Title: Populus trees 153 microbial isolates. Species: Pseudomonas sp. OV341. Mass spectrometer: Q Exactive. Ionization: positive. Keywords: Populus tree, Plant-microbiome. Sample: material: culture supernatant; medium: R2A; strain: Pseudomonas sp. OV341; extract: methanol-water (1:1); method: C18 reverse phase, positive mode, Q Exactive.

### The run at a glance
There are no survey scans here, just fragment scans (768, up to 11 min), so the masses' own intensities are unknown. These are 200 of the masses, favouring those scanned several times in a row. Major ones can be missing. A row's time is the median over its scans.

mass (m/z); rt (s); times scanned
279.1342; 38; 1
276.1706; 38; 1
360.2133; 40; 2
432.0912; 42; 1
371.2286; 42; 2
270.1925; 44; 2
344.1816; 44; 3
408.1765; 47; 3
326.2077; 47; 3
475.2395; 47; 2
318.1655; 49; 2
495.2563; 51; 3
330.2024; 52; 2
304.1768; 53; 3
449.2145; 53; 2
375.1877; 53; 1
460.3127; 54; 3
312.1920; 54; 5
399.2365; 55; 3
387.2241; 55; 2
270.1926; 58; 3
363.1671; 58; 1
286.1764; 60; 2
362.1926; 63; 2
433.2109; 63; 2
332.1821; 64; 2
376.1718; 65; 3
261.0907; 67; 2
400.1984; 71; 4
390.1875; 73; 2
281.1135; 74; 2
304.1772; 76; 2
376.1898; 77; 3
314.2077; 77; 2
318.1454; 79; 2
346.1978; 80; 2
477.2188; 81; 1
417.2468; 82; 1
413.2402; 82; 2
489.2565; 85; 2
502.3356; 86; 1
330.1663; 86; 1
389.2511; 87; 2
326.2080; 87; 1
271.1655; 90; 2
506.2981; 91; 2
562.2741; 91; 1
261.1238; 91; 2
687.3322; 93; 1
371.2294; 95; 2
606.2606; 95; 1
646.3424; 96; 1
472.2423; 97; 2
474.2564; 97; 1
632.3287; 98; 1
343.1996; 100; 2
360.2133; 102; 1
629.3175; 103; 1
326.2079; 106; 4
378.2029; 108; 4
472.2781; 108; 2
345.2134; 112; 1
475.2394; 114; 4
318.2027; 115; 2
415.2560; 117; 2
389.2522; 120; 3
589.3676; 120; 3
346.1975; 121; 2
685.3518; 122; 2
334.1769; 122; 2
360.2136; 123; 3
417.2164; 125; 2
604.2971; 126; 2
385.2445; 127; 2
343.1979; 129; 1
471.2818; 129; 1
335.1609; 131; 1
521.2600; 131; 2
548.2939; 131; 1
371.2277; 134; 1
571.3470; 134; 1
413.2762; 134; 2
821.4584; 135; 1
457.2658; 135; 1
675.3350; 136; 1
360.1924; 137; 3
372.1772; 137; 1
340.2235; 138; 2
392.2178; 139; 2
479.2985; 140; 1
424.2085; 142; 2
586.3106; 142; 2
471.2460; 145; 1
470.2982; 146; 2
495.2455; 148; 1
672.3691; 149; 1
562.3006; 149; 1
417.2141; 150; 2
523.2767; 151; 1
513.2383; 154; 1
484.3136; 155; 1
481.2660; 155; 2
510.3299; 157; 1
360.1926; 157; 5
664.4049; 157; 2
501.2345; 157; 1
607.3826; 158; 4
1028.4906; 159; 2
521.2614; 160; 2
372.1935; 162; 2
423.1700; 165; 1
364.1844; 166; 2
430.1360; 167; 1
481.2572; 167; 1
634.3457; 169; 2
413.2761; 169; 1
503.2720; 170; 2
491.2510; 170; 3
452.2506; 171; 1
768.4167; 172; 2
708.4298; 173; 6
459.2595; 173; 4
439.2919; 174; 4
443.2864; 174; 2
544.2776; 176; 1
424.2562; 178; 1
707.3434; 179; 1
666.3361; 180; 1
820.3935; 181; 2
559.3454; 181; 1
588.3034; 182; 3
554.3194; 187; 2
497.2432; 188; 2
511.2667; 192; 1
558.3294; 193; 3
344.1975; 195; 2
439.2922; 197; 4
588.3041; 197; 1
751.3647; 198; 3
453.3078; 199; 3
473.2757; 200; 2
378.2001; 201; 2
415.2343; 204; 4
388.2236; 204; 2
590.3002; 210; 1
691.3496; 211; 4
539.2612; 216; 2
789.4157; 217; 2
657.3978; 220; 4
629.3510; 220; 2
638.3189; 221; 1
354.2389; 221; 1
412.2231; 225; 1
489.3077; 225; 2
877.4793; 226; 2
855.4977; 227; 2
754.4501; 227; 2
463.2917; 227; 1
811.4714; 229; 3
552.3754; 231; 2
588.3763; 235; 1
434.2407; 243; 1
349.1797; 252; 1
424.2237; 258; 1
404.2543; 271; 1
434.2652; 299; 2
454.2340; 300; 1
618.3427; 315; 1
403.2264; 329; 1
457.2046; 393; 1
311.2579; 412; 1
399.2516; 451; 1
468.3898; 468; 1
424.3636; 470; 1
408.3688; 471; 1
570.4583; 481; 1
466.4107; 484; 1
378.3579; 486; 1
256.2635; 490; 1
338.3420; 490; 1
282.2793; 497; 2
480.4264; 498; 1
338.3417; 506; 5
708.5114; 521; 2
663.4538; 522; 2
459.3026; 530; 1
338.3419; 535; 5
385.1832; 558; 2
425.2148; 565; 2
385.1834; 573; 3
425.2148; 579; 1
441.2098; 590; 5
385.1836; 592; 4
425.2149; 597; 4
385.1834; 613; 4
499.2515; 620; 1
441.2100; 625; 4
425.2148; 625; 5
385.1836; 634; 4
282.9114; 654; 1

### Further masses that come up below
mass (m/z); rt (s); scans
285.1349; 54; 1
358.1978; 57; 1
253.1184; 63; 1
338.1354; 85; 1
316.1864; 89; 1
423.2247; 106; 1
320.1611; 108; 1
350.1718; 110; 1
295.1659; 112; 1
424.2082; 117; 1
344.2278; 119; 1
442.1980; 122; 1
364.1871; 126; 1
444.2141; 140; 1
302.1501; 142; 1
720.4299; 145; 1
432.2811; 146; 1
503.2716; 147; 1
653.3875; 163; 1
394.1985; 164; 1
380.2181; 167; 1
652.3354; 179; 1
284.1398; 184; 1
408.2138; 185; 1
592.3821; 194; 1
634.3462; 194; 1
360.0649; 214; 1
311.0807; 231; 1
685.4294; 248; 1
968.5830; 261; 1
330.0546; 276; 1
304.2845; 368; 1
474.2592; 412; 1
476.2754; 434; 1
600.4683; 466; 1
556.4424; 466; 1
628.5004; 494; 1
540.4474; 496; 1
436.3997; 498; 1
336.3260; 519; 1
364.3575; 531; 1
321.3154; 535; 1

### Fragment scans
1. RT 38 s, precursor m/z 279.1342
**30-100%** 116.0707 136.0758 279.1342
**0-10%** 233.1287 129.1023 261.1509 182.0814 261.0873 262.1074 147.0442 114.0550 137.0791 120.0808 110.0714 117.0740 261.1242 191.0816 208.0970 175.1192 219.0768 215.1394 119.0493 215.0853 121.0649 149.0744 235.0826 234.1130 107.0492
Tentative: tyrosyl-proline (C14H18N2O4, [M+H]+), NC(Cc1ccc(O)cc1)C(=O)N1CCCC1C(=O)O, or a close isomer. Belongs to Organic acids and derivatives > Carboxylic acids and derivatives.
Annotated peaks:
  114.0550 C5H8NO2+
  116.0707 C5H10NO2+
  119.0493 C8H7O+
  121.0649 C8H9O+
  136.0758 C8H10NO+
  147.0442 C9H7O2+
  234.1130 C13H16NO3+
  262.1074 C14H16NO4+
  279.1342 precursor

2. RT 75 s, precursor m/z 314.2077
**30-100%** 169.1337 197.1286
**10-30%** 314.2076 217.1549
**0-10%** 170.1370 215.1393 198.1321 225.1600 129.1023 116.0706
Likely Pro-Val-Val, CC(C)C(NC(=O)C(NC(=O)C1CCCN1)C(C)C)C(=O)O or a close isomer (C15H27N3O4, [M+H]+). (p = 0.79). Likely class: Polypeptides.
Annotated peaks:
  169.1337 C9H17N2O+
  197.1286 C10H17N2O2+
  217.1549 C10H21N2O3+
  314.2076 precursor

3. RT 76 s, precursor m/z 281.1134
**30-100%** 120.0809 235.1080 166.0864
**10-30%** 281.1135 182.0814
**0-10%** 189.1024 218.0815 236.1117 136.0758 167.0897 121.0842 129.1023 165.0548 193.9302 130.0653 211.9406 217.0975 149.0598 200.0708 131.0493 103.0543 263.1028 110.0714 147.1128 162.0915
Tentative: Asp-Phe (C13H16N2O5, [M+H]+), NC(CC(=O)O)C(O)=NC(Cc1ccccc1)C(=O)O, or a close isomer. Belongs to Organic acids and derivatives / Carboxylic acids and derivatives.
Annotated peaks:
  103.0543 C8H7+
  130.0653 C9H8N+
  131.0493 C9H7O+
  149.0598 C9H9O2+
  166.0864 C9H12NO2+
  200.0708 C12H10NO2+
  217.0975 C12H13N2O2+
  235.1080 C12H15N2O3+
  281.1135 precursor

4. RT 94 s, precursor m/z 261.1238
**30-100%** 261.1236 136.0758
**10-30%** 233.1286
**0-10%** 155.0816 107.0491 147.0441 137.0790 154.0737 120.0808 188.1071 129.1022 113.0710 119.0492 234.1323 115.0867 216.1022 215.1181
C14H16N2O3, [M+H]+: cyclo(tyrosyl-prolyl) or an isomer (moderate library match). O=C1C(Cc2ccc(O)cc2)N=C(O)C2CCCN12. (Carboxylic acids and derivatives).
Annotated peaks:
  107.0491 C7H7O+
  113.0710 C5H9N2O+
  119.0492 C8H7O+
  136.0758 C8H10NO+
  147.0441 C9H7O2+
  155.0816 C7H11N2O2+
  188.1071 C12H14NO+
  233.1286 C13H17N2O2+
  261.1236 precursor

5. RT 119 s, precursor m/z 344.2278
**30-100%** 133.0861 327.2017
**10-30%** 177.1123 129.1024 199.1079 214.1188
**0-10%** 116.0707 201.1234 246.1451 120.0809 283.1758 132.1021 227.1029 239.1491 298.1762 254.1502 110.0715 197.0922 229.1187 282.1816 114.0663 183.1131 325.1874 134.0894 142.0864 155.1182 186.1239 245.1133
[M+NH4]+ of C14H30O8, probably heptaethylene glycol, OCCOCCOCCOCCOCCOCCOCCO. (p = 0.77). Likely class: Organooxygen compounds.
Structure candidates for C14H30O8 [M+NH4]+, most likely first:
  heptaethylene glycol, OCCOCCOCCOCCOCCOCCOCCO, p=77%
  not listed, p=23%
Annotated peaks:
  133.0861 C6H13O3+ (piece *CCOCCOCCO)
  177.1123 C8H17O4+ (piece *CCOCCOCCOCCO)
  239.1491 C10H23O6+ (piece *OCCOCCOCCOCCOCCO)
  283.1758 C12H27O7+ (piece *OCCOCCOCCOCCOCCOCCO)
  327.2017 C14H31O8+

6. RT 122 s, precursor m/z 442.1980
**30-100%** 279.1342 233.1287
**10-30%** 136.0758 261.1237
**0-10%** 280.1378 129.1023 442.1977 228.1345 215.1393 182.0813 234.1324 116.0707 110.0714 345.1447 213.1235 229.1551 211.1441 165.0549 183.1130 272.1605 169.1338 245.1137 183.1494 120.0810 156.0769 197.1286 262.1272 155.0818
[M+H]+ of C23H27N3O6; a weak lead is Pro-Tyr-Tyr, O=C(O)C(Cc1ccc(O)cc1)NC(=O)C(Cc1ccc(O)cc1)NC(=O)C1CCCN1 or something close to it. (p = 0.52). Likely class: Polypeptides.
Structure candidates for C23H27N3O6 [M+H]+, most likely first:
  Pro-Tyr-Tyr, O=C(O)C(Cc1ccc(O)cc1)NC(=O)C(Cc1ccc(O)cc1)NC(=O)C1CCCN1, p=38%
  not listed, p=62%
Annotated peaks:
  136.0758 C8H10NO+
  182.0813 C9H12NO3+
  215.1393 C10H19N2O3+
  228.1345 C10H18N3O3+
  233.1287 C13H17N2O2+
  261.1237 C14H17N2O3+
  279.1342 C14H19N2O4+
  442.1977 precursor

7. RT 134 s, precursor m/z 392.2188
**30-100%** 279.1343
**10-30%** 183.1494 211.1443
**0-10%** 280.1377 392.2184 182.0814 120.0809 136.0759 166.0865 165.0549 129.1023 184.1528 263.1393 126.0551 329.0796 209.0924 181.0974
[M+H]+ of C20H29N3O5; a weak lead is Ile-Pro-Tyr, CCC(C)C(N)C(=O)N1CCCC1C(=O)NC(Cc1ccc(O)cc1)C(=O)O or something close to it. (p = 0.52). Likely class: Carboxylic acids and derivatives.
Structure candidates for C20H29N3O5 [M+H]+, most likely first:
  Ile-Pro-Tyr, CCC(C)C(N)C(=O)N1CCCC1C(=O)NC(Cc1ccc(O)cc1)C(=O)O, p=16%
  Leu-Pro-Tyr, CC(C)CC(N)C(=O)N1CCCC1C(=O)NC(Cc1ccc(O)cc1)C(=O)O, p=11%
  not listed, p=73%
Annotated peaks:
  182.0814 C9H12NO3+
  183.1494 C10H19N2O+
  211.1443 C11H19N2O2+
  279.1343 C14H19N2O4+
  392.2184 precursor

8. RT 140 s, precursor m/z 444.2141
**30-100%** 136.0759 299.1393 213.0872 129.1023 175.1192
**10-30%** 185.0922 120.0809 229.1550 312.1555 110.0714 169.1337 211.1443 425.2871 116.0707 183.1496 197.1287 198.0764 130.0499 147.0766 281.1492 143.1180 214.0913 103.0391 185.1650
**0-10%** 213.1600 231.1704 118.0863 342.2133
[M+H]+ of C23H29N3O6; a weak lead is Tyr-Tyr-Val, CC(C)C(NC(=O)C(Cc1ccc(O)cc1)NC(=O)C(N)Cc1ccc(O)cc1)C(=O)O or something close to it. (p = 0.52).
Annotated peaks:
  103.0391 C4H7O3+
  110.0714 C5H8N3+
  116.0707 C5H10NO2+
  118.0863 C5H12NO2+
  130.0499 C5H8NO3+
  136.0759 C8H10NO+
  143.1180 C7H15N2O+
  147.0766 C5H11N2O3+
  169.1337 C9H17N2O+
  183.1496 C10H19N2O+
  185.0922 C8H13N2O3+
  185.1650 C10H21N2O+
  197.1287 C10H17N2O2+
  198.0764 C9H12NO4+
  211.1443 C11H19N2O2+
  213.0872 C9H13N2O4+
  213.1600 C11H21N2O2+
  229.1550 C11H21N2O3+
  231.1704 C11H23N2O3+
  281.1492 C14H21N2O4+
  299.1393 C17H19N2O3+
  312.1555 C14H22N3O5+

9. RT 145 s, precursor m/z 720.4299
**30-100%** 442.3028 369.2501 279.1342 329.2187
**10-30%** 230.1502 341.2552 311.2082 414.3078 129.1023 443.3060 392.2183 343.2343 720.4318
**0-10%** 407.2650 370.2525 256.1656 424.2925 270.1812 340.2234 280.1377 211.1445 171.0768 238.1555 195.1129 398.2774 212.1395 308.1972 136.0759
[M+H]+ of C35H57N7O9; a weak lead is CCC(C)C(NC(=O)C(NC(=O)C(CCCCN)NC(=O)C(N)C(C)O)C(C)C)C(=O)N1CCCC1C(=O)NC(Cc1ccc(O)cc1)C(=O)O or something close to it. (p = 0.50).
Annotated peaks:
  171.0768 C7H11N2O3+
  211.1445 C11H19N2O2+
  230.1502 C10H20N3O3+
  256.1656 C12H22N3O3+
  270.1812 C13H24N3O3+
  279.1342 C14H19N2O4+
  311.2082 C15H27N4O3+
  329.2187 C15H29N4O4+
  341.2552 C17H33N4O3+
  343.2343 C16H31N4O4+
  414.3078 C20H40N5O4+
  720.4318 precursor

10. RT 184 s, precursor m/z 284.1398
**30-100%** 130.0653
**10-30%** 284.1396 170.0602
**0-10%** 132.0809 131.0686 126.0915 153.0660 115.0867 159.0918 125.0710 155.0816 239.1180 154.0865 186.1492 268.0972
[M+H]+, C16H17N3O2, O=C1NC(Cc2c[nH]c3ccccc23)C(=O)N2CCCC12, cyclo(L-Trp-L-Pro) [level 2]. Belongs to Carboxylic acids and derivatives.
Annotated peaks:
  115.0867 C5H11N2O+
  125.0710 C6H9N2O+
  130.0653 C9H8N+ indolylmethyl (quinolinium)
  132.0809 C9H10N+ (piece *Cc1c[nH]c2ccccc12)
  153.0660 C7H9N2O2+ (piece *C1NC(=O)C2CCCN2C1=O)
  155.0816 C7H11N2O2+ (piece *C1NC(=O)C2CCCN2C1=O)
  159.0918 C10H11N2+ tryptophan immonium
  170.0602 C11H8NO+
  239.1180 C15H15N2O+
  284.1396 precursor

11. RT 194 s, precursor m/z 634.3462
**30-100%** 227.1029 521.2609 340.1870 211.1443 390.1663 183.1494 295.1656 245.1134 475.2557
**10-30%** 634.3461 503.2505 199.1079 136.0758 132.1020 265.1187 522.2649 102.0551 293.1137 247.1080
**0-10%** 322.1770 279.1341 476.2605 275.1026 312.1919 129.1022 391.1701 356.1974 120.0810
[M+H]+ of C31H47N5O9; a weak lead is CCC(C)C(NC(=O)C(Cc1ccc(O)cc1)NC(=O)C(CC(C)C)NC(=O)C1CCCN1C(=O)C(N)CCC(=O)O)C(=O)O or something close to it. (p = 0.51). Likely class: Polypeptides.
Annotated peaks:
  102.0551 C4H8NO2+
  132.1020 C6H14NO2+
  136.0758 C8H10NO+
  183.1494 C10H19N2O+
  199.1079 C9H15N2O3+
  211.1443 C11H19N2O2+
  227.1029 C10H15N2O4+
  245.1134 C10H17N2O5+
  247.1080 C13H15N2O3+
  265.1187 C13H17N2O4+
  275.1026 C14H15N2O4+
  279.1341 C14H19N2O4+
  293.1137 C14H17N2O5+
  295.1656 C15H23N2O4+
  312.1919 C15H26N3O4+
  322.1770 C16H24N3O4+
  340.1870 C16H26N3O5+
  356.1974 C20H26N3O3+
  390.1663 C19H24N3O6+
  475.2557 C24H35N4O6+
  503.2505 C25H35N4O7+
  521.2609 C25H37N4O8+
  634.3461 precursor

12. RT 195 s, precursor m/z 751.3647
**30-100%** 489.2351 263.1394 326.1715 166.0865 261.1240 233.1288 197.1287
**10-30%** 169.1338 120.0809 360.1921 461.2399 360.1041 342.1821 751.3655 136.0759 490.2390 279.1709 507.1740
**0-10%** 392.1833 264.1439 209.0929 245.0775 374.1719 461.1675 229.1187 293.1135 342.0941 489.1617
[M+H]+ of C38H50N6O10; a weak lead is CC(C)C(NC(=O)C1CCCN1C(=O)C(N)Cc1ccc(O)cc1)C(=O)NC(CCC(=O)O)C(=O)N1CCCC1C(=O)NC(Cc1ccccc1)C(=O)O or something close to it. (p = 0.68). Likely class: Carboxylic acids and derivatives. A better scan would help confirm this.
Annotated peaks:
  136.0759 C8H10NO+
  166.0865 C9H12NO2+
  169.1338 C9H17N2O+
  197.1287 C10H17N2O2+
  209.0929 C10H13N2O3+
  229.1187 C10H17N2O4+
  233.1288 C13H17N2O2+
  261.1240 C14H17N2O3+
  263.1394 C14H19N2O3+
  279.1709 C15H23N2O3+
  293.1135 C14H17N2O5+
  326.1715 C15H24N3O5+
  342.0941 C13H16N3O8+
  342.1821 C19H24N3O3+
  360.1041 C13H18N3O9+
  360.1921 C19H26N3O4+
  374.1719 C19H24N3O5+
  461.1675 C21H25N4O8+
  489.1617 C22H25N4O9+
  489.2351 C24H33N4O7+
  507.1740 C22H27N4O10+
  751.3655 precursor

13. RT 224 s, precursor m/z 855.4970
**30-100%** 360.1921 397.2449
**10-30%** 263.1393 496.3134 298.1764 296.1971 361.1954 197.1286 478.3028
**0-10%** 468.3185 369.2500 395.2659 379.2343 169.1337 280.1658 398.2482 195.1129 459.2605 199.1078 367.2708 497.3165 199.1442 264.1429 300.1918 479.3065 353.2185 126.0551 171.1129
[M+H]+ of C43H66N8O10; a weak lead is CC(C)C(NC(=O)C(NC(=O)C1CCCN1C(=O)C(N)C(C)O)C(C)C)C(=O)NC(C(=O)N1CCCC1C(=O)N1CCCC1C(=O)NC(Cc1ccccc1)C(=O)O)C(C)C or something close to it. (p = 0.63). Likely class: Polypeptides.
Annotated peaks:
  169.1337 C9H17N2O+
  197.1286 C10H17N2O2+
  263.1393 C14H19N2O3+
  280.1658 C14H22N3O3+
  296.1971 C15H26N3O3+
  298.1764 C14H24N3O4+

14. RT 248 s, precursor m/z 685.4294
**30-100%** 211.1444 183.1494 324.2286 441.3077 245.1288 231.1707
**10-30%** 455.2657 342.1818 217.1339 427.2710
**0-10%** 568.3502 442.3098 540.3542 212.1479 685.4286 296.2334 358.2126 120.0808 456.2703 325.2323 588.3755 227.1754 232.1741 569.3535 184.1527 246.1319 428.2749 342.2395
[M+H]+ of C36H56N6O7; a weak lead is CCC(C)C(NC(=O)C(NC(=O)C1CCCN1C(=O)C(Cc1ccccc1)NC(=O)C1CCCN1)C(C)CC)C(=O)NC(C(=O)O)C(C)C or something close to it. (p = 0.52). Likely class: Polypeptides.
Structure candidates for C36H56N6O7 [M+H]+, most likely first:
  CCC(C)C(NC(=O)C(NC(=O)C1CCCN1C(=O)C(Cc1ccccc1)NC(=O)C1CCCN1)C(C)CC)C(=O)NC(C(=O)O)C(C)C, p=16%
  not listed, p=84%
Annotated peaks:
  183.1494 C10H19N2O+
  211.1444 C11H19N2O2+
  217.1339 C13H17N2O+
  231.1707 C11H23N2O3+
  245.1288 C14H17N2O2+
  296.2334 C16H30N3O2+
  324.2286 C17H30N3O3+
  342.1818 C19H24N3O3+
  358.2126 C20H28N3O3+
  441.3077 C22H41N4O5+
  455.2657 C25H35N4O4+
  540.3542 C30H46N5O4+
  568.3502 C31H46N5O5+
  588.3755 C31H50N5O6+
  685.4286 precursor

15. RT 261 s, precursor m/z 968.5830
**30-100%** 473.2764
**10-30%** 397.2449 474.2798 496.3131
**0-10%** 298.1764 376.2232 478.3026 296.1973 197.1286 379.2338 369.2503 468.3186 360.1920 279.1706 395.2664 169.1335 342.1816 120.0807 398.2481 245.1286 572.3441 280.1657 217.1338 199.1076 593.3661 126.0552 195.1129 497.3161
[M+H]+ of C49H77N9O11; a weak lead is CC(C)CC(NC(=O)C(Cc1ccccc1)NC(=O)C1CCCN1C(=O)C1CCCN1C(=O)C(NC(=O)C(NC(=O)C(NC(=O)C1CCCN1C(=O)C(N)C(C)O)C(C)C)C(C)C)C(C)C)C(=O)O or something close to it. (p = 0.51). Likely class: Polypeptides.
Structure candidates for C49H77N9O11 [M+H]+, most likely first:
  CC(C)CC(NC(=O)C(Cc1ccccc1)NC(=O)C1CCCN1C(=O)C1CCCN1C(=O)C(NC(=O)C(NC(=O)C(NC(=O)C1CCCN1C(=O)C(N)C(C)O)C(C)C)C(C)C)C(C)C)C(=O)O, p=38%
  not listed, p=62%
Annotated peaks:
  197.1286 C10H17N2O2+
  296.1973 C15H26N3O3+
  298.1764 C14H24N3O4+
  376.2232 C20H30N3O4+

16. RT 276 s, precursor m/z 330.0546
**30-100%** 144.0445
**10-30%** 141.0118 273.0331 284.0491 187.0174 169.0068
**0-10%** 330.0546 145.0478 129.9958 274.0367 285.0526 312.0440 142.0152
[M+H]+ of C15H11N3O4S, probably Indolokine A3, O=C(O)CNC(=O)c1csc(C(=O)c2c[nH]c3ccccc23)n1. (p = 0.78). Likely class: Carboxylic acids and derivatives.
Structure candidates for C15H11N3O4S [M+H]+, most likely first:
  Indolokine A3, O=C(O)CNC(=O)c1csc(C(=O)c2c[nH]c3ccccc23)n1, p=78%
  not listed, p=22%
Annotated peaks:
  129.9958 C4H4NO2S+
  141.0118 C5H5N2OS+
  144.0445 C9H6NO+ (piece *C(=O)c1c[nH]c2ccccc12)
  169.0068 C6H5N2O2S+
  273.0331 C13H9N2O3S+
  284.0491 C14H10N3O2S+
  330.0546 precursor

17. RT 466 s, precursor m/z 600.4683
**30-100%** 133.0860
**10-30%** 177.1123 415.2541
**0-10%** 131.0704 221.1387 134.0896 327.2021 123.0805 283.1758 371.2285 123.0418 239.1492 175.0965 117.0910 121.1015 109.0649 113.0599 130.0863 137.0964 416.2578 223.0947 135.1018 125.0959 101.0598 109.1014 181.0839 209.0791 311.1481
Likely Polidocanol, CCCCCCCCCCCCOCCOCCOCCOCCOCCOCCOCCOCCOCCO or a close isomer (C30H62O10, [M+NH4]+). (p = 0.76). Likely class: Organooxygen compounds.
Annotated peaks:
  131.0704 C6H11O3+
  133.0860 C6H13O3+
  177.1123 C8H17O4+
  415.2541 C18H39O10+

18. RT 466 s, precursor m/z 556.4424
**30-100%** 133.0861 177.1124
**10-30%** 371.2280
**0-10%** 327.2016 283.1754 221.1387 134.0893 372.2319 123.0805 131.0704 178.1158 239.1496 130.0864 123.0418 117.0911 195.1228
[M+NH4]+ of C28H58O9; a weak lead is Octaethylene glycol monododecyl ether, CCCCCCCCCCCCOCCOCCOCCOCCOCCOCCOCCOCCO or something close to it. (p = 0.68). Likely class: Organooxygen compounds.
Annotated peaks:
  133.0861 C6H13O3+
  177.1124 C8H17O4+
  221.1387 C10H21O5+
  283.1754 C12H27O7+
  327.2016 C14H31O8+
  371.2280 C16H35O9+

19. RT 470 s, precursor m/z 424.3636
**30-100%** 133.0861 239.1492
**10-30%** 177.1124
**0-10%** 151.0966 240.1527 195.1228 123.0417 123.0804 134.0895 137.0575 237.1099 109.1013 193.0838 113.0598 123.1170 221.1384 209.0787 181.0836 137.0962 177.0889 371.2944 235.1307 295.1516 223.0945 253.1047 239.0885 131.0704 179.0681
Likely Laureth-5, CCCCCCCCCCCCOCCOCCOCCOCCOCCO or a close isomer (C22H46O6, [M+NH4]+). (p = 0.79). Likely class: Organooxygen compounds.
Structure candidates for C22H46O6 [M+NH4]+, most likely first:
  Laureth-5, CCCCCCCCCCCCOCCOCCOCCOCCOCCO, p=44%
  CCCCCCCCCCC(C)OCCOCCOCCOCCOCCO, p=17%
  CCCCCCCCCC(CC)OCCOCCOCCOCCOCCO, p=4%
  CCCCCCCC(CCCC)OCCOCCOCCOCCOCCO, p=3%
  not listed, p=32%
Annotated peaks:
  123.0804 C8H11O+
  151.0966 C6H15O4+
  195.1228 C8H19O5+
  239.1492 C10H23O6+

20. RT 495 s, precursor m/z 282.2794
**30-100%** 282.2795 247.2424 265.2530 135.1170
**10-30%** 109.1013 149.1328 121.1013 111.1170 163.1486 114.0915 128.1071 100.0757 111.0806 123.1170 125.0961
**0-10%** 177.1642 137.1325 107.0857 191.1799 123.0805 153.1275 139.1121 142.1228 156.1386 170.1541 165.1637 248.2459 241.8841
Tentatively the lipid FA 18:1 amide (C18H35NO, [M+H]+). (p = 0.52).
Annotated peaks:
  100.0757 C5H10NO+
  107.0857 C8H11+
  109.1013 C8H13+
  111.0806 C7H11O+
  111.1170 C8H15+
  114.0915 C6H12NO+
  121.1013 C9H13+
  123.0805 C8H11O+
  123.1170 C9H15+
  125.0961 C8H13O+
  128.1071 C7H14NO+
  135.1170 C10H15+
  137.1325 C10H17+
  139.1121 C9H15O+
  142.1228 C8H16NO+
  149.1328 C11H17+
  153.1275 C10H17O+
  156.1386 C9H18NO+
  165.1637 C12H21+
  170.1541 C10H20NO+
  247.2424 C18H31+
  265.2530 C18H33O+
  282.2795 precursor

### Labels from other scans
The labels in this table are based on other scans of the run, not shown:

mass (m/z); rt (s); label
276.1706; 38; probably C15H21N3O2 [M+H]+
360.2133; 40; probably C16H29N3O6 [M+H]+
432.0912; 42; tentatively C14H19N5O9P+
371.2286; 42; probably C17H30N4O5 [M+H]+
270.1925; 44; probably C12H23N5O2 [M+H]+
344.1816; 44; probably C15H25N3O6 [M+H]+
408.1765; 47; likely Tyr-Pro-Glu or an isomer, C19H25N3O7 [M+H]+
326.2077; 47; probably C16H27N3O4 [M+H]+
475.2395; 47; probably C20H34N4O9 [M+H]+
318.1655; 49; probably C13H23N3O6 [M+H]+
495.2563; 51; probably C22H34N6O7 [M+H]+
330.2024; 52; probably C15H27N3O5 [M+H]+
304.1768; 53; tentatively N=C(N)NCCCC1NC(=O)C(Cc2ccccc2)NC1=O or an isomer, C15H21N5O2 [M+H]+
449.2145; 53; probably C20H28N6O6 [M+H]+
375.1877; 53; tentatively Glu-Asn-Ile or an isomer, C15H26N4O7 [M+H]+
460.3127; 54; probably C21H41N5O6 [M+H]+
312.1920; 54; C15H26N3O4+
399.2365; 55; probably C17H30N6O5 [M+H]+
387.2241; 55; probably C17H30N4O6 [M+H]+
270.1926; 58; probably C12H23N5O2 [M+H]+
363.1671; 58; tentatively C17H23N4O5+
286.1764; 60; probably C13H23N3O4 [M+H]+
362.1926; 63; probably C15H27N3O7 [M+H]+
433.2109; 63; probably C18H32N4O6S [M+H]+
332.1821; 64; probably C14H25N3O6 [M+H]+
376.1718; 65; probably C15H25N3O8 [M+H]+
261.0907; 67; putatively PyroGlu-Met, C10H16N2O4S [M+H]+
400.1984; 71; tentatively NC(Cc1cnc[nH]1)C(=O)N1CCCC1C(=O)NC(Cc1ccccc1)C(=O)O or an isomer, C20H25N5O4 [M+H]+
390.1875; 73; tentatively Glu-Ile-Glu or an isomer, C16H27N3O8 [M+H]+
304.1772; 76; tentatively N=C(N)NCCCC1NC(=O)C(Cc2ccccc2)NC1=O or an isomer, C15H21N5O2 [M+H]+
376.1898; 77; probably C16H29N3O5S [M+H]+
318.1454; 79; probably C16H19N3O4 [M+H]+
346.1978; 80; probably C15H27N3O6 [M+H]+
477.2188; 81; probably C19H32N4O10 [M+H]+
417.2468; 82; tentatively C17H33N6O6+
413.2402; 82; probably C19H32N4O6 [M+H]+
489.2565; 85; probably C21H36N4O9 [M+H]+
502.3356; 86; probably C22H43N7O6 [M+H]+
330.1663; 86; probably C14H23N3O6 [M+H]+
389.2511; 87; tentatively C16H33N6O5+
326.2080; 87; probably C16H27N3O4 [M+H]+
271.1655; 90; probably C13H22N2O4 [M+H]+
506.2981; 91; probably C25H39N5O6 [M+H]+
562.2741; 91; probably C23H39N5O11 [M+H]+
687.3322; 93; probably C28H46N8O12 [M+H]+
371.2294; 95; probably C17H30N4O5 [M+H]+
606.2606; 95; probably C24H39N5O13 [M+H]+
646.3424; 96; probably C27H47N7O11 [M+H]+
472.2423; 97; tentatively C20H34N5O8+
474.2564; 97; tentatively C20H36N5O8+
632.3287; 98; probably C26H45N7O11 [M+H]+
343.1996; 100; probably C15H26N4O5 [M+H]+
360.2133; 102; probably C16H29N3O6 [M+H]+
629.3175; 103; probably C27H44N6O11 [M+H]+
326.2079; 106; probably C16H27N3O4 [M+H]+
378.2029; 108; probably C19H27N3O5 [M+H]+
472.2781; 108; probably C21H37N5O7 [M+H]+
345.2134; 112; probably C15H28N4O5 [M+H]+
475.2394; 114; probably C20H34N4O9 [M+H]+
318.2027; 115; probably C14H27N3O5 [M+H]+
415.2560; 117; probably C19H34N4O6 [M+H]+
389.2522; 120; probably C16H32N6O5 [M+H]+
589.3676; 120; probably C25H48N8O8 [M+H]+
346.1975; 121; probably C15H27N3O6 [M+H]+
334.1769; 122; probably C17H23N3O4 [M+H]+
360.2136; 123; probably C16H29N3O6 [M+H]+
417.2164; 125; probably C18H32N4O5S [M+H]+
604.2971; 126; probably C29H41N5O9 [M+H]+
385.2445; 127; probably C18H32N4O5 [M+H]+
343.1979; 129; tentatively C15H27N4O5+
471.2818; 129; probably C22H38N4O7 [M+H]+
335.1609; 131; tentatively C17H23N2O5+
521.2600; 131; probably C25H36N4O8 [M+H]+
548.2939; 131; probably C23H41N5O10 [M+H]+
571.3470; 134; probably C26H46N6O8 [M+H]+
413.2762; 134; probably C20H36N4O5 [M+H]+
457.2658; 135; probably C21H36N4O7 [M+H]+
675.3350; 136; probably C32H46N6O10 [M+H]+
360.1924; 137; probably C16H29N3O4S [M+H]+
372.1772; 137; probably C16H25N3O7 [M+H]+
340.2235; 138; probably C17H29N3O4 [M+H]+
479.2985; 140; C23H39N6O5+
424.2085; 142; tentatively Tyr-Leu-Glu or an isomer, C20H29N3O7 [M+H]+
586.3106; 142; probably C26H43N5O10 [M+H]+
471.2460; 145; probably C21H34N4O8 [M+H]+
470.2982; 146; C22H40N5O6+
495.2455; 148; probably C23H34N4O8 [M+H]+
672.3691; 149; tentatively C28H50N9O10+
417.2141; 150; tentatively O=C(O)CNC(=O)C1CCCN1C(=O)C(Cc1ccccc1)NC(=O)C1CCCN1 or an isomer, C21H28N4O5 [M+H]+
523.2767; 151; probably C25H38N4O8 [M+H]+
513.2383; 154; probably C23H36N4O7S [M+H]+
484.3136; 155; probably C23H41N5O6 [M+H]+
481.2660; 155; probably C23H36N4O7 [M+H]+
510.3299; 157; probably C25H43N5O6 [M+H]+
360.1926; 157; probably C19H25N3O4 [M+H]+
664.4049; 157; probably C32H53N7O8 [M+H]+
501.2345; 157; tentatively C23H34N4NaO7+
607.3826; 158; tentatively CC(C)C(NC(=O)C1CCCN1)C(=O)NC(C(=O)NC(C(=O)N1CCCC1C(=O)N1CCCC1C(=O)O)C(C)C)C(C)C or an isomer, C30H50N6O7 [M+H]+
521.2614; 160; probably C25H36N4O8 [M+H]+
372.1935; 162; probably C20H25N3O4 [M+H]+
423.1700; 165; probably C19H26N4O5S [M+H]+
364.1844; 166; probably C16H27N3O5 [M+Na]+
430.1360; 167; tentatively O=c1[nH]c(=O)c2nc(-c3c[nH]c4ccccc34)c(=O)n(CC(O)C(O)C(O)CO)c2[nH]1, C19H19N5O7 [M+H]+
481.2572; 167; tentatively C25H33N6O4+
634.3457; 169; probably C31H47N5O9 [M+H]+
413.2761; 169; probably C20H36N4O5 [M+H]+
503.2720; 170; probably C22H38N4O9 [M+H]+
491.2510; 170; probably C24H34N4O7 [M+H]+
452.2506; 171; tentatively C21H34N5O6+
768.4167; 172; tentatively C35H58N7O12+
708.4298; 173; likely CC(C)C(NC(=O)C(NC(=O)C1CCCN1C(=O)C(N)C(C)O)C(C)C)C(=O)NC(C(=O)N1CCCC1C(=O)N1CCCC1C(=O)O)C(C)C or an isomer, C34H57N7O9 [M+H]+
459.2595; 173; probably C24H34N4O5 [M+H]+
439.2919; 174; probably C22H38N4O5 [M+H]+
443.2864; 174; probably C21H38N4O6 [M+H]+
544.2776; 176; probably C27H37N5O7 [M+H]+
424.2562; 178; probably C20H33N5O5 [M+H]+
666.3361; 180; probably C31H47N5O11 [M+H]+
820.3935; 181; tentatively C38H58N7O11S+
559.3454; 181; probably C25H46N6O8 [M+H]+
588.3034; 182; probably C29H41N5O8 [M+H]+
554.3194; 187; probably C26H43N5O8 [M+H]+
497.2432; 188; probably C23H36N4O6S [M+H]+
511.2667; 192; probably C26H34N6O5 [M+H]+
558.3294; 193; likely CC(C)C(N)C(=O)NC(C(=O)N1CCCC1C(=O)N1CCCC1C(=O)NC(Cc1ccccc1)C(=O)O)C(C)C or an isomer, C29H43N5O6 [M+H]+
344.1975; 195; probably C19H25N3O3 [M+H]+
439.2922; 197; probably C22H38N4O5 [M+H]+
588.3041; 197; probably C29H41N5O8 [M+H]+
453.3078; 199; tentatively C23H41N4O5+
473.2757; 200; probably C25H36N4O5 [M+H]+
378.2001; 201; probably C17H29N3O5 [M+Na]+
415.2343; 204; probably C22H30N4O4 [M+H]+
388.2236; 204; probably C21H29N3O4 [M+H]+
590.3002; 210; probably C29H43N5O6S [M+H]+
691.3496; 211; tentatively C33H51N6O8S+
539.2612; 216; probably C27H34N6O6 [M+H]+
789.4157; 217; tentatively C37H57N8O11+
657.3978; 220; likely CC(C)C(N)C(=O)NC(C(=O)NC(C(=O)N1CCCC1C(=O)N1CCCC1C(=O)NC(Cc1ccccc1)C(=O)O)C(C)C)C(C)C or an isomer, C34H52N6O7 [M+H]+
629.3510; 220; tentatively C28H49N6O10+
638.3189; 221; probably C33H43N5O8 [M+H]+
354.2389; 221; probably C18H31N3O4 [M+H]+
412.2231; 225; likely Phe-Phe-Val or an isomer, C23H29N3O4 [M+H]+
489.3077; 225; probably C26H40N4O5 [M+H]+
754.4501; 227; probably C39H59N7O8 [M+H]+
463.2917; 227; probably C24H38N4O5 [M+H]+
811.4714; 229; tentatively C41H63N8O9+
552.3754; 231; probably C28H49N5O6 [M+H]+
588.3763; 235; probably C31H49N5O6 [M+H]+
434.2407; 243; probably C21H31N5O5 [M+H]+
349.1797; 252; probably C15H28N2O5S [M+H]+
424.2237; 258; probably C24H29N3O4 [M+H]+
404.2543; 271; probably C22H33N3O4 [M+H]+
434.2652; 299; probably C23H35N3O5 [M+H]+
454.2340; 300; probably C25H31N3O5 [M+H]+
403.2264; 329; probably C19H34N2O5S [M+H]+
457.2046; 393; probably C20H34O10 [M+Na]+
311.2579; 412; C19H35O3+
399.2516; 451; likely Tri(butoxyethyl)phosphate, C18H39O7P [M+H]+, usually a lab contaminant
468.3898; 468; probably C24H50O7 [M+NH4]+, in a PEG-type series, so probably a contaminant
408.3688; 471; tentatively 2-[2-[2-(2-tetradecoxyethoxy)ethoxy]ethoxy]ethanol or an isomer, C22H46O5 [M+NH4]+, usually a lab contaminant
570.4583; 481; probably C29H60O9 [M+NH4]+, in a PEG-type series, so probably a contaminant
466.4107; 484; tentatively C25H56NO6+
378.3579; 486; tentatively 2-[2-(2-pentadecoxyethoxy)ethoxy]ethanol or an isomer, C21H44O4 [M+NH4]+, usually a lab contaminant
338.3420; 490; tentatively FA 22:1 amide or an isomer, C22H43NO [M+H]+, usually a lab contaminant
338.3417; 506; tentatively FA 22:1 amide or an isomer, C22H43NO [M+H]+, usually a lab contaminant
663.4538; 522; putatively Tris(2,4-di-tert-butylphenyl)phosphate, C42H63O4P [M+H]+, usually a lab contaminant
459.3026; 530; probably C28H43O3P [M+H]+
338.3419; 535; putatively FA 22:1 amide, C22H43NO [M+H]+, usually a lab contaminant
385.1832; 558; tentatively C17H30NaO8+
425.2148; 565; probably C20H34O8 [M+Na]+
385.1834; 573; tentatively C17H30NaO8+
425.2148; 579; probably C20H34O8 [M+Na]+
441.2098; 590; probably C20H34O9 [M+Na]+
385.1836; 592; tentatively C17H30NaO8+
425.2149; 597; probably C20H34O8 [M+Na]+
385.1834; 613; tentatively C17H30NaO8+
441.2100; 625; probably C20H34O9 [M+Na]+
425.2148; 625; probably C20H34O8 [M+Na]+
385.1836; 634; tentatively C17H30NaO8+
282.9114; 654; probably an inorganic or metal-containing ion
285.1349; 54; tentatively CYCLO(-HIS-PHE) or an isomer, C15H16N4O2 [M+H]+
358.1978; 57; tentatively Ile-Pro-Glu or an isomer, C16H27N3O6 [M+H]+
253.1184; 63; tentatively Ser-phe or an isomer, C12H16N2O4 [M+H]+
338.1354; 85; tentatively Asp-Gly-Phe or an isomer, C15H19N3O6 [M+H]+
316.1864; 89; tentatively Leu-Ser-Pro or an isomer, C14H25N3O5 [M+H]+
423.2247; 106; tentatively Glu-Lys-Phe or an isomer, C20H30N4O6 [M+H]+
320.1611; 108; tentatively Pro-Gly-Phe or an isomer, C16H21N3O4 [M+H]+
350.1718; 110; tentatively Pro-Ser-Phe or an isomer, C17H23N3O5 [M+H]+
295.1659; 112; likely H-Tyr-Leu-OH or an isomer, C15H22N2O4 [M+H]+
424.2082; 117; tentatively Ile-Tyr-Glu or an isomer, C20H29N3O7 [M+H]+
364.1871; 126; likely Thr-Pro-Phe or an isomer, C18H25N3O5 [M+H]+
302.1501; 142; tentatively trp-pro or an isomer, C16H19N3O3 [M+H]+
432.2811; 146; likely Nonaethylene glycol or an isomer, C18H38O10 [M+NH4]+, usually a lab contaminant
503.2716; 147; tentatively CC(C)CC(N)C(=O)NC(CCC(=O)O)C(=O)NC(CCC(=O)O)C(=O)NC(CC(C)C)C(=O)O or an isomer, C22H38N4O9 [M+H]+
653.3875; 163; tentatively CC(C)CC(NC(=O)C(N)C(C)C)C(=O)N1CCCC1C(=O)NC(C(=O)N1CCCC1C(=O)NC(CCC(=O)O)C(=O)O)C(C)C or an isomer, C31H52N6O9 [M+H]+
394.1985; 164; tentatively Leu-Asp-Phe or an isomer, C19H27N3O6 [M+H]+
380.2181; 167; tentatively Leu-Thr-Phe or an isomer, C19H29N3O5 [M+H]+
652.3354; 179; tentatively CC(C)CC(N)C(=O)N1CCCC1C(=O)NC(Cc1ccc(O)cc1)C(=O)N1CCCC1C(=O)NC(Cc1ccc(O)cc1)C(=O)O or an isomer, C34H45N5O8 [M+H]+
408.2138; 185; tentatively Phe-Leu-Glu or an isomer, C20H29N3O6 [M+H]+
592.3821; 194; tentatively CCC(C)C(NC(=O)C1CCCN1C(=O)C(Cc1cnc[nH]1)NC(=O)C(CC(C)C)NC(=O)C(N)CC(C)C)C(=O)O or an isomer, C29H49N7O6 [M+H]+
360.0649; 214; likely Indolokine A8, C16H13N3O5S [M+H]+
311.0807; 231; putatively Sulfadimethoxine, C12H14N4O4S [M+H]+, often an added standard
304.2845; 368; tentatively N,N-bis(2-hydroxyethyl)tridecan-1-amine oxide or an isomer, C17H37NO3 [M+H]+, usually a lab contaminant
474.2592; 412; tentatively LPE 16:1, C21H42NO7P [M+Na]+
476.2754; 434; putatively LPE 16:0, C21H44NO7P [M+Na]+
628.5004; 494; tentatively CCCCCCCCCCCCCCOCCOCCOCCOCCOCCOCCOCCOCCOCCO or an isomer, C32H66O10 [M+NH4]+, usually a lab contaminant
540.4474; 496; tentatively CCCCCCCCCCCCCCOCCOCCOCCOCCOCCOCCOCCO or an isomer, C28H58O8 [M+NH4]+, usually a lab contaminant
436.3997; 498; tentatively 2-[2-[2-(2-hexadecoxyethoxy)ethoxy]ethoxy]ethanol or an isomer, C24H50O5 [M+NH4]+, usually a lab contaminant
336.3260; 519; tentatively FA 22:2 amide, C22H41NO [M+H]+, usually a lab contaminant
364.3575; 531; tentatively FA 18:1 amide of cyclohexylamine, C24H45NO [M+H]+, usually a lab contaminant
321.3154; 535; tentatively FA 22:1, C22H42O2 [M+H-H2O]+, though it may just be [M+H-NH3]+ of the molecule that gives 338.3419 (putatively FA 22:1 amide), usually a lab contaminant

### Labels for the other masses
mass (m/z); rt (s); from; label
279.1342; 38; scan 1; tentatively tyrosyl-proline or an isomer, C14H18N2O4 [M+H]+
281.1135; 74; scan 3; tentatively Asp-Phe or an isomer, C13H16N2O5 [M+H]+
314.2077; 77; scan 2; likely Pro-Val-Val or an isomer, C15H27N3O4 [M+H]+
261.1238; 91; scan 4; tentatively cyclo(tyrosyl-prolyl) or an isomer, C14H16N2O3 [M+H]+
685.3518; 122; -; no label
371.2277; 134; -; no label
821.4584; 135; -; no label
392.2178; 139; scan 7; tentatively Ile-Pro-Tyr or an isomer, C20H29N3O5 [M+H]+
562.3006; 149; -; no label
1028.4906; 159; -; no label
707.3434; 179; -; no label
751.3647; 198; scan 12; tentatively CC(C)C(NC(=O)C1CCCN1C(=O)C(N)Cc1ccc(O)cc1)C(=O)NC(CCC(=O)O)C(=O)N1CCCC1C(=O)NC(Cc1ccccc1)C(=O)O or an isomer, C38H50N6O10 [M+H]+
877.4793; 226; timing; probably [M+Na]+ of the molecule that gives 855.4977 (C43H66N8O10)
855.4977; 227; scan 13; tentatively CC(C)C(NC(=O)C(NC(=O)C1CCCN1C(=O)C(N)C(C)O)C(C)C)C(=O)NC(C(=O)N1CCCC1C(=O)N1CCCC1C(=O)NC(Cc1ccccc1)C(=O)O)C(C)C or an isomer, C43H66N8O10 [M+H]+
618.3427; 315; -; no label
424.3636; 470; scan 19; likely Laureth-5 or an isomer, C22H46O6 [M+NH4]+, usually a lab contaminant
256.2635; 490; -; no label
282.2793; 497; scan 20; tentatively FA 18:1 amide, C18H35NO [M+H]+, usually a lab contaminant
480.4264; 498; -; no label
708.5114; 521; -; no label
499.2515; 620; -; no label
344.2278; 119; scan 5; likely heptaethylene glycol, C14H30O8 [M+NH4]+, usually a lab contaminant
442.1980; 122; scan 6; tentatively Pro-Tyr-Tyr or an isomer, C23H27N3O6 [M+H]+
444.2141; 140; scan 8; tentatively Tyr-Tyr-Val or an isomer, C23H29N3O6 [M+H]+
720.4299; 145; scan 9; tentatively CCC(C)C(NC(=O)C(NC(=O)C(CCCCN)NC(=O)C(N)C(C)O)C(C)C)C(=O)N1CCCC1C(=O)NC(Cc1ccc(O)cc1)C(=O)O or an isomer, C35H57N7O9 [M+H]+
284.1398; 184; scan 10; putatively cyclo(L-Trp-L-Pro), C16H17N3O2 [M+H]+
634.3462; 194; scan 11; tentatively CCC(C)C(NC(=O)C(Cc1ccc(O)cc1)NC(=O)C(CC(C)C)NC(=O)C1CCCN1C(=O)C(N)CCC(=O)O)C(=O)O or an isomer, C31H47N5O9 [M+H]+
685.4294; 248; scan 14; tentatively CCC(C)C(NC(=O)C(NC(=O)C1CCCN1C(=O)C(Cc1ccccc1)NC(=O)C1CCCN1)C(C)CC)C(=O)NC(C(=O)O)C(C)C or an isomer, C36H56N6O7 [M+H]+
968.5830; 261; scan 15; tentatively CC(C)CC(NC(=O)C(Cc1ccccc1)NC(=O)C1CCCN1C(=O)C1CCCN1C(=O)C(NC(=O)C(NC(=O)C(NC(=O)C1CCCN1C(=O)C(N)C(C)O)C(C)C)C(C)C)C(C)C)C(=O)O or an isomer, C49H77N9O11 [M+H]+
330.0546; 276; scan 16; likely Indolokine A3, C15H11N3O4S [M+H]+
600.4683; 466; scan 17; likely Polidocanol or an isomer, C30H62O10 [M+NH4]+, usually a lab contaminant
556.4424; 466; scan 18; tentatively Octaethylene glycol monododecyl ether or an isomer, C28H58O9 [M+NH4]+, usually a lab contaminant

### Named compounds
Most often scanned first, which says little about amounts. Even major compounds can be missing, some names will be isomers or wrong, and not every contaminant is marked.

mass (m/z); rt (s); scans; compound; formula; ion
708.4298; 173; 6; likely CC(C)C(NC(=O)C(NC(=O)C1CCCN1C(=O)C(N)C(C)O)C(C)C)C(=O)NC(C(=O)N1CCCC1C(=O)N1CCCC1C(=O)O)C(C)C or an isomer; C34H57N7O9; [M+H]+
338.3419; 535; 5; putatively FA 22:1 amide, usually a lab contaminant; C22H43NO; [M+H]+
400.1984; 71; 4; tentatively NC(Cc1cnc[nH]1)C(=O)N1CCCC1C(=O)NC(Cc1ccccc1)C(=O)O or an isomer; C20H25N5O4; [M+H]+
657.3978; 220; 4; likely CC(C)C(N)C(=O)NC(C(=O)NC(C(=O)N1CCCC1C(=O)N1CCCC1C(=O)NC(Cc1ccccc1)C(=O)O)C(C)C)C(C)C or an isomer; C34H52N6O7; [M+H]+
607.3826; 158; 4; tentatively CC(C)C(NC(=O)C1CCCN1)C(=O)NC(C(=O)NC(C(=O)N1CCCC1C(=O)N1CCCC1C(=O)O)C(C)C)C(C)C or an isomer; C30H50N6O7; [M+H]+
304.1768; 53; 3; tentatively N=C(N)NCCCC1NC(=O)C(Cc2ccccc2)NC1=O or an isomer; C15H21N5O2; [M+H]+
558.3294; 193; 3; likely CC(C)C(N)C(=O)NC(C(=O)N1CCCC1C(=O)N1CCCC1C(=O)NC(Cc1ccccc1)C(=O)O)C(C)C or an isomer; C29H43N5O6; [M+H]+
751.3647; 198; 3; tentatively CC(C)C(NC(=O)C1CCCN1C(=O)C(N)Cc1ccc(O)cc1)C(=O)NC(CCC(=O)O)C(=O)N1CCCC1C(=O)NC(Cc1ccccc1)C(=O)O or an isomer; C38H50N6O10; [M+H]+
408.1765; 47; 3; likely Tyr-Pro-Glu or an isomer; C19H25N3O7; [M+H]+
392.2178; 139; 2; tentatively Ile-Pro-Tyr or an isomer; C20H29N3O5; [M+H]+
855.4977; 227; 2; tentatively CC(C)C(NC(=O)C(NC(=O)C1CCCN1C(=O)C(N)C(C)O)C(C)C)C(=O)NC(C(=O)N1CCCC1C(=O)N1CCCC1C(=O)NC(Cc1ccccc1)C(=O)O)C(C)C or an isomer; C43H66N8O10; [M+H]+
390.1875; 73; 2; tentatively Glu-Ile-Glu or an isomer; C16H27N3O8; [M+H]+
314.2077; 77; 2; likely Pro-Val-Val or an isomer; C15H27N3O4; [M+H]+
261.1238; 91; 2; tentatively cyclo(tyrosyl-prolyl) or an isomer; C14H16N2O3; [M+H]+
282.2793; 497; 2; tentatively FA 18:1 amide, usually a lab contaminant; C18H35NO; [M+H]+
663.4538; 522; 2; putatively Tris(2,4-di-tert-butylphenyl)phosphate, usually a lab contaminant; C42H63O4P; [M+H]+
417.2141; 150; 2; tentatively O=C(O)CNC(=O)C1CCCN1C(=O)C(Cc1ccccc1)NC(=O)C1CCCN1 or an isomer; C21H28N4O5; [M+H]+
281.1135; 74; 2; tentatively Asp-Phe or an isomer; C13H16N2O5; [M+H]+
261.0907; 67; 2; putatively PyroGlu-Met; C10H16N2O4S; [M+H]+
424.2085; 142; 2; tentatively Tyr-Leu-Glu or an isomer; C20H29N3O7; [M+H]+
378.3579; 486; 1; tentatively 2-[2-(2-pentadecoxyethoxy)ethoxy]ethanol or an isomer, usually a lab contaminant; C21H44O4; [M+NH4]+
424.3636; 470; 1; likely Laureth-5 or an isomer, usually a lab contaminant; C22H46O6; [M+NH4]+
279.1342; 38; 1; tentatively tyrosyl-proline or an isomer; C14H18N2O4; [M+H]+
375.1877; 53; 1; tentatively Glu-Asn-Ile or an isomer; C15H26N4O7; [M+H]+
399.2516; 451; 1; likely Tri(butoxyethyl)phosphate, usually a lab contaminant; C18H39O7P; [M+H]+
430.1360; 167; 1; tentatively O=c1[nH]c(=O)c2nc(-c3c[nH]c4ccccc34)c(=O)n(CC(O)C(O)C(O)CO)c2[nH]1; C19H19N5O7; [M+H]+
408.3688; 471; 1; tentatively 2-[2-[2-(2-tetradecoxyethoxy)ethoxy]ethoxy]ethanol or an isomer, usually a lab contaminant; C22H46O5; [M+NH4]+
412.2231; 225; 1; likely Phe-Phe-Val or an isomer; C23H29N3O4; [M+H]+
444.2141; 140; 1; tentatively Tyr-Tyr-Val or an isomer; C23H29N3O6; [M+H]+
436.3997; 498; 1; tentatively 2-[2-[2-(2-hexadecoxyethoxy)ethoxy]ethoxy]ethanol or an isomer, usually a lab contaminant; C24H50O5; [M+NH4]+
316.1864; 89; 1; tentatively Leu-Ser-Pro or an isomer; C14H25N3O5; [M+H]+
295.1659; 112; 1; likely H-Tyr-Leu-OH or an isomer; C15H22N2O4; [M+H]+
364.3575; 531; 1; tentatively FA 18:1 amide of cyclohexylamine, usually a lab contaminant; C24H45NO; [M+H]+
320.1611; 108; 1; tentatively Pro-Gly-Phe or an isomer; C16H21N3O4; [M+H]+
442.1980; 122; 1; tentatively Pro-Tyr-Tyr or an isomer; C23H27N3O6; [M+H]+
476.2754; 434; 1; putatively LPE 16:0; C21H44NO7P; [M+Na]+
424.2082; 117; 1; tentatively Ile-Tyr-Glu or an isomer; C20H29N3O7; [M+H]+
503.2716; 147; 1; tentatively CC(C)CC(N)C(=O)NC(CCC(=O)O)C(=O)NC(CCC(=O)O)C(=O)NC(CC(C)C)C(=O)O or an isomer; C22H38N4O9; [M+H]+
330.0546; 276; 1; likely Indolokine A3; C15H11N3O4S; [M+H]+
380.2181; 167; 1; tentatively Leu-Thr-Phe or an isomer; C19H29N3O5; [M+H]+
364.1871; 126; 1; likely Thr-Pro-Phe or an isomer; C18H25N3O5; [M+H]+
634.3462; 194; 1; tentatively CCC(C)C(NC(=O)C(Cc1ccc(O)cc1)NC(=O)C(CC(C)C)NC(=O)C1CCCN1C(=O)C(N)CCC(=O)O)C(=O)O or an isomer; C31H47N5O9; [M+H]+
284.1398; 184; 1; putatively cyclo(L-Trp-L-Pro); C16H17N3O2; [M+H]+
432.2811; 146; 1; likely Nonaethylene glycol or an isomer, usually a lab contaminant; C18H38O10; [M+NH4]+
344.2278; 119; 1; likely heptaethylene glycol, usually a lab contaminant; C14H30O8; [M+NH4]+
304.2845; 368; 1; tentatively N,N-bis(2-hydroxyethyl)tridecan-1-amine oxide or an isomer, usually a lab contaminant; C17H37NO3; [M+H]+
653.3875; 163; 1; tentatively CC(C)CC(NC(=O)C(N)C(C)C)C(=O)N1CCCC1C(=O)NC(C(=O)N1CCCC1C(=O)NC(CCC(=O)O)C(=O)O)C(C)C or an isomer; C31H52N6O9; [M+H]+
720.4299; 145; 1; tentatively CCC(C)C(NC(=O)C(NC(=O)C(CCCCN)NC(=O)C(N)C(C)O)C(C)C)C(=O)N1CCCC1C(=O)NC(Cc1ccc(O)cc1)C(=O)O or an isomer; C35H57N7O9; [M+H]+
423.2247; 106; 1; tentatively Glu-Lys-Phe or an isomer; C20H30N4O6; [M+H]+
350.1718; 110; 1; tentatively Pro-Ser-Phe or an isomer; C17H23N3O5; [M+H]+
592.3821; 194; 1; tentatively CCC(C)C(NC(=O)C1CCCN1C(=O)C(Cc1cnc[nH]1)NC(=O)C(CC(C)C)NC(=O)C(N)CC(C)C)C(=O)O or an isomer; C29H49N7O6; [M+H]+
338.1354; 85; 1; tentatively Asp-Gly-Phe or an isomer; C15H19N3O6; [M+H]+
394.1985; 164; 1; tentatively Leu-Asp-Phe or an isomer; C19H27N3O6; [M+H]+
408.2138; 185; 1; tentatively Phe-Leu-Glu or an isomer; C20H29N3O6; [M+H]+
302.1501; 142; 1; tentatively trp-pro or an isomer; C16H19N3O3; [M+H]+
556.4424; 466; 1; tentatively Octaethylene glycol monododecyl ether or an isomer, usually a lab contaminant; C28H58O9; [M+NH4]+
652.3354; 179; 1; tentatively CC(C)CC(N)C(=O)N1CCCC1C(=O)NC(Cc1ccc(O)cc1)C(=O)N1CCCC1C(=O)NC(Cc1ccc(O)cc1)C(=O)O or an isomer; C34H45N5O8; [M+H]+
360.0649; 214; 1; likely Indolokine A8; C16H13N3O5S; [M+H]+
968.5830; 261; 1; tentatively CC(C)CC(NC(=O)C(Cc1ccccc1)NC(=O)C1CCCN1C(=O)C1CCCN1C(=O)C(NC(=O)C(NC(=O)C(NC(=O)C1CCCN1C(=O)C(N)C(C)O)C(C)C)C(C)C)C(C)C)C(=O)O or an isomer; C49H77N9O11; [M+H]+
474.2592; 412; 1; tentatively LPE 16:1; C21H42NO7P; [M+Na]+
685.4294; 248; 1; tentatively CCC(C)C(NC(=O)C(NC(=O)C1CCCN1C(=O)C(Cc1ccccc1)NC(=O)C1CCCN1)C(C)CC)C(=O)NC(C(=O)O)C(C)C or an isomer; C36H56N6O7; [M+H]+
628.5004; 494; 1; tentatively CCCCCCCCCCCCCCOCCOCCOCCOCCOCCOCCOCCOCCOCCO or an isomer, usually a lab contaminant; C32H66O10; [M+NH4]+
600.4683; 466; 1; likely Polidocanol or an isomer, usually a lab contaminant; C30H62O10; [M+NH4]+
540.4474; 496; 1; tentatively CCCCCCCCCCCCCCOCCOCCOCCOCCOCCOCCOCCO or an isomer, usually a lab contaminant; C28H58O8; [M+NH4]+
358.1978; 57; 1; tentatively Ile-Pro-Glu or an isomer; C16H27N3O6; [M+H]+
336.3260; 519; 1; tentatively FA 22:2 amide, usually a lab contaminant; C22H41NO; [M+H]+
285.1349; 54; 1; tentatively CYCLO(-HIS-PHE) or an isomer; C15H16N4O2; [M+H]+
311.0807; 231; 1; putatively Sulfadimethoxine, often an added standard; C12H14N4O4S; [M+H]+
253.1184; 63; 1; tentatively Ser-phe or an isomer; C12H16N2O4; [M+H]+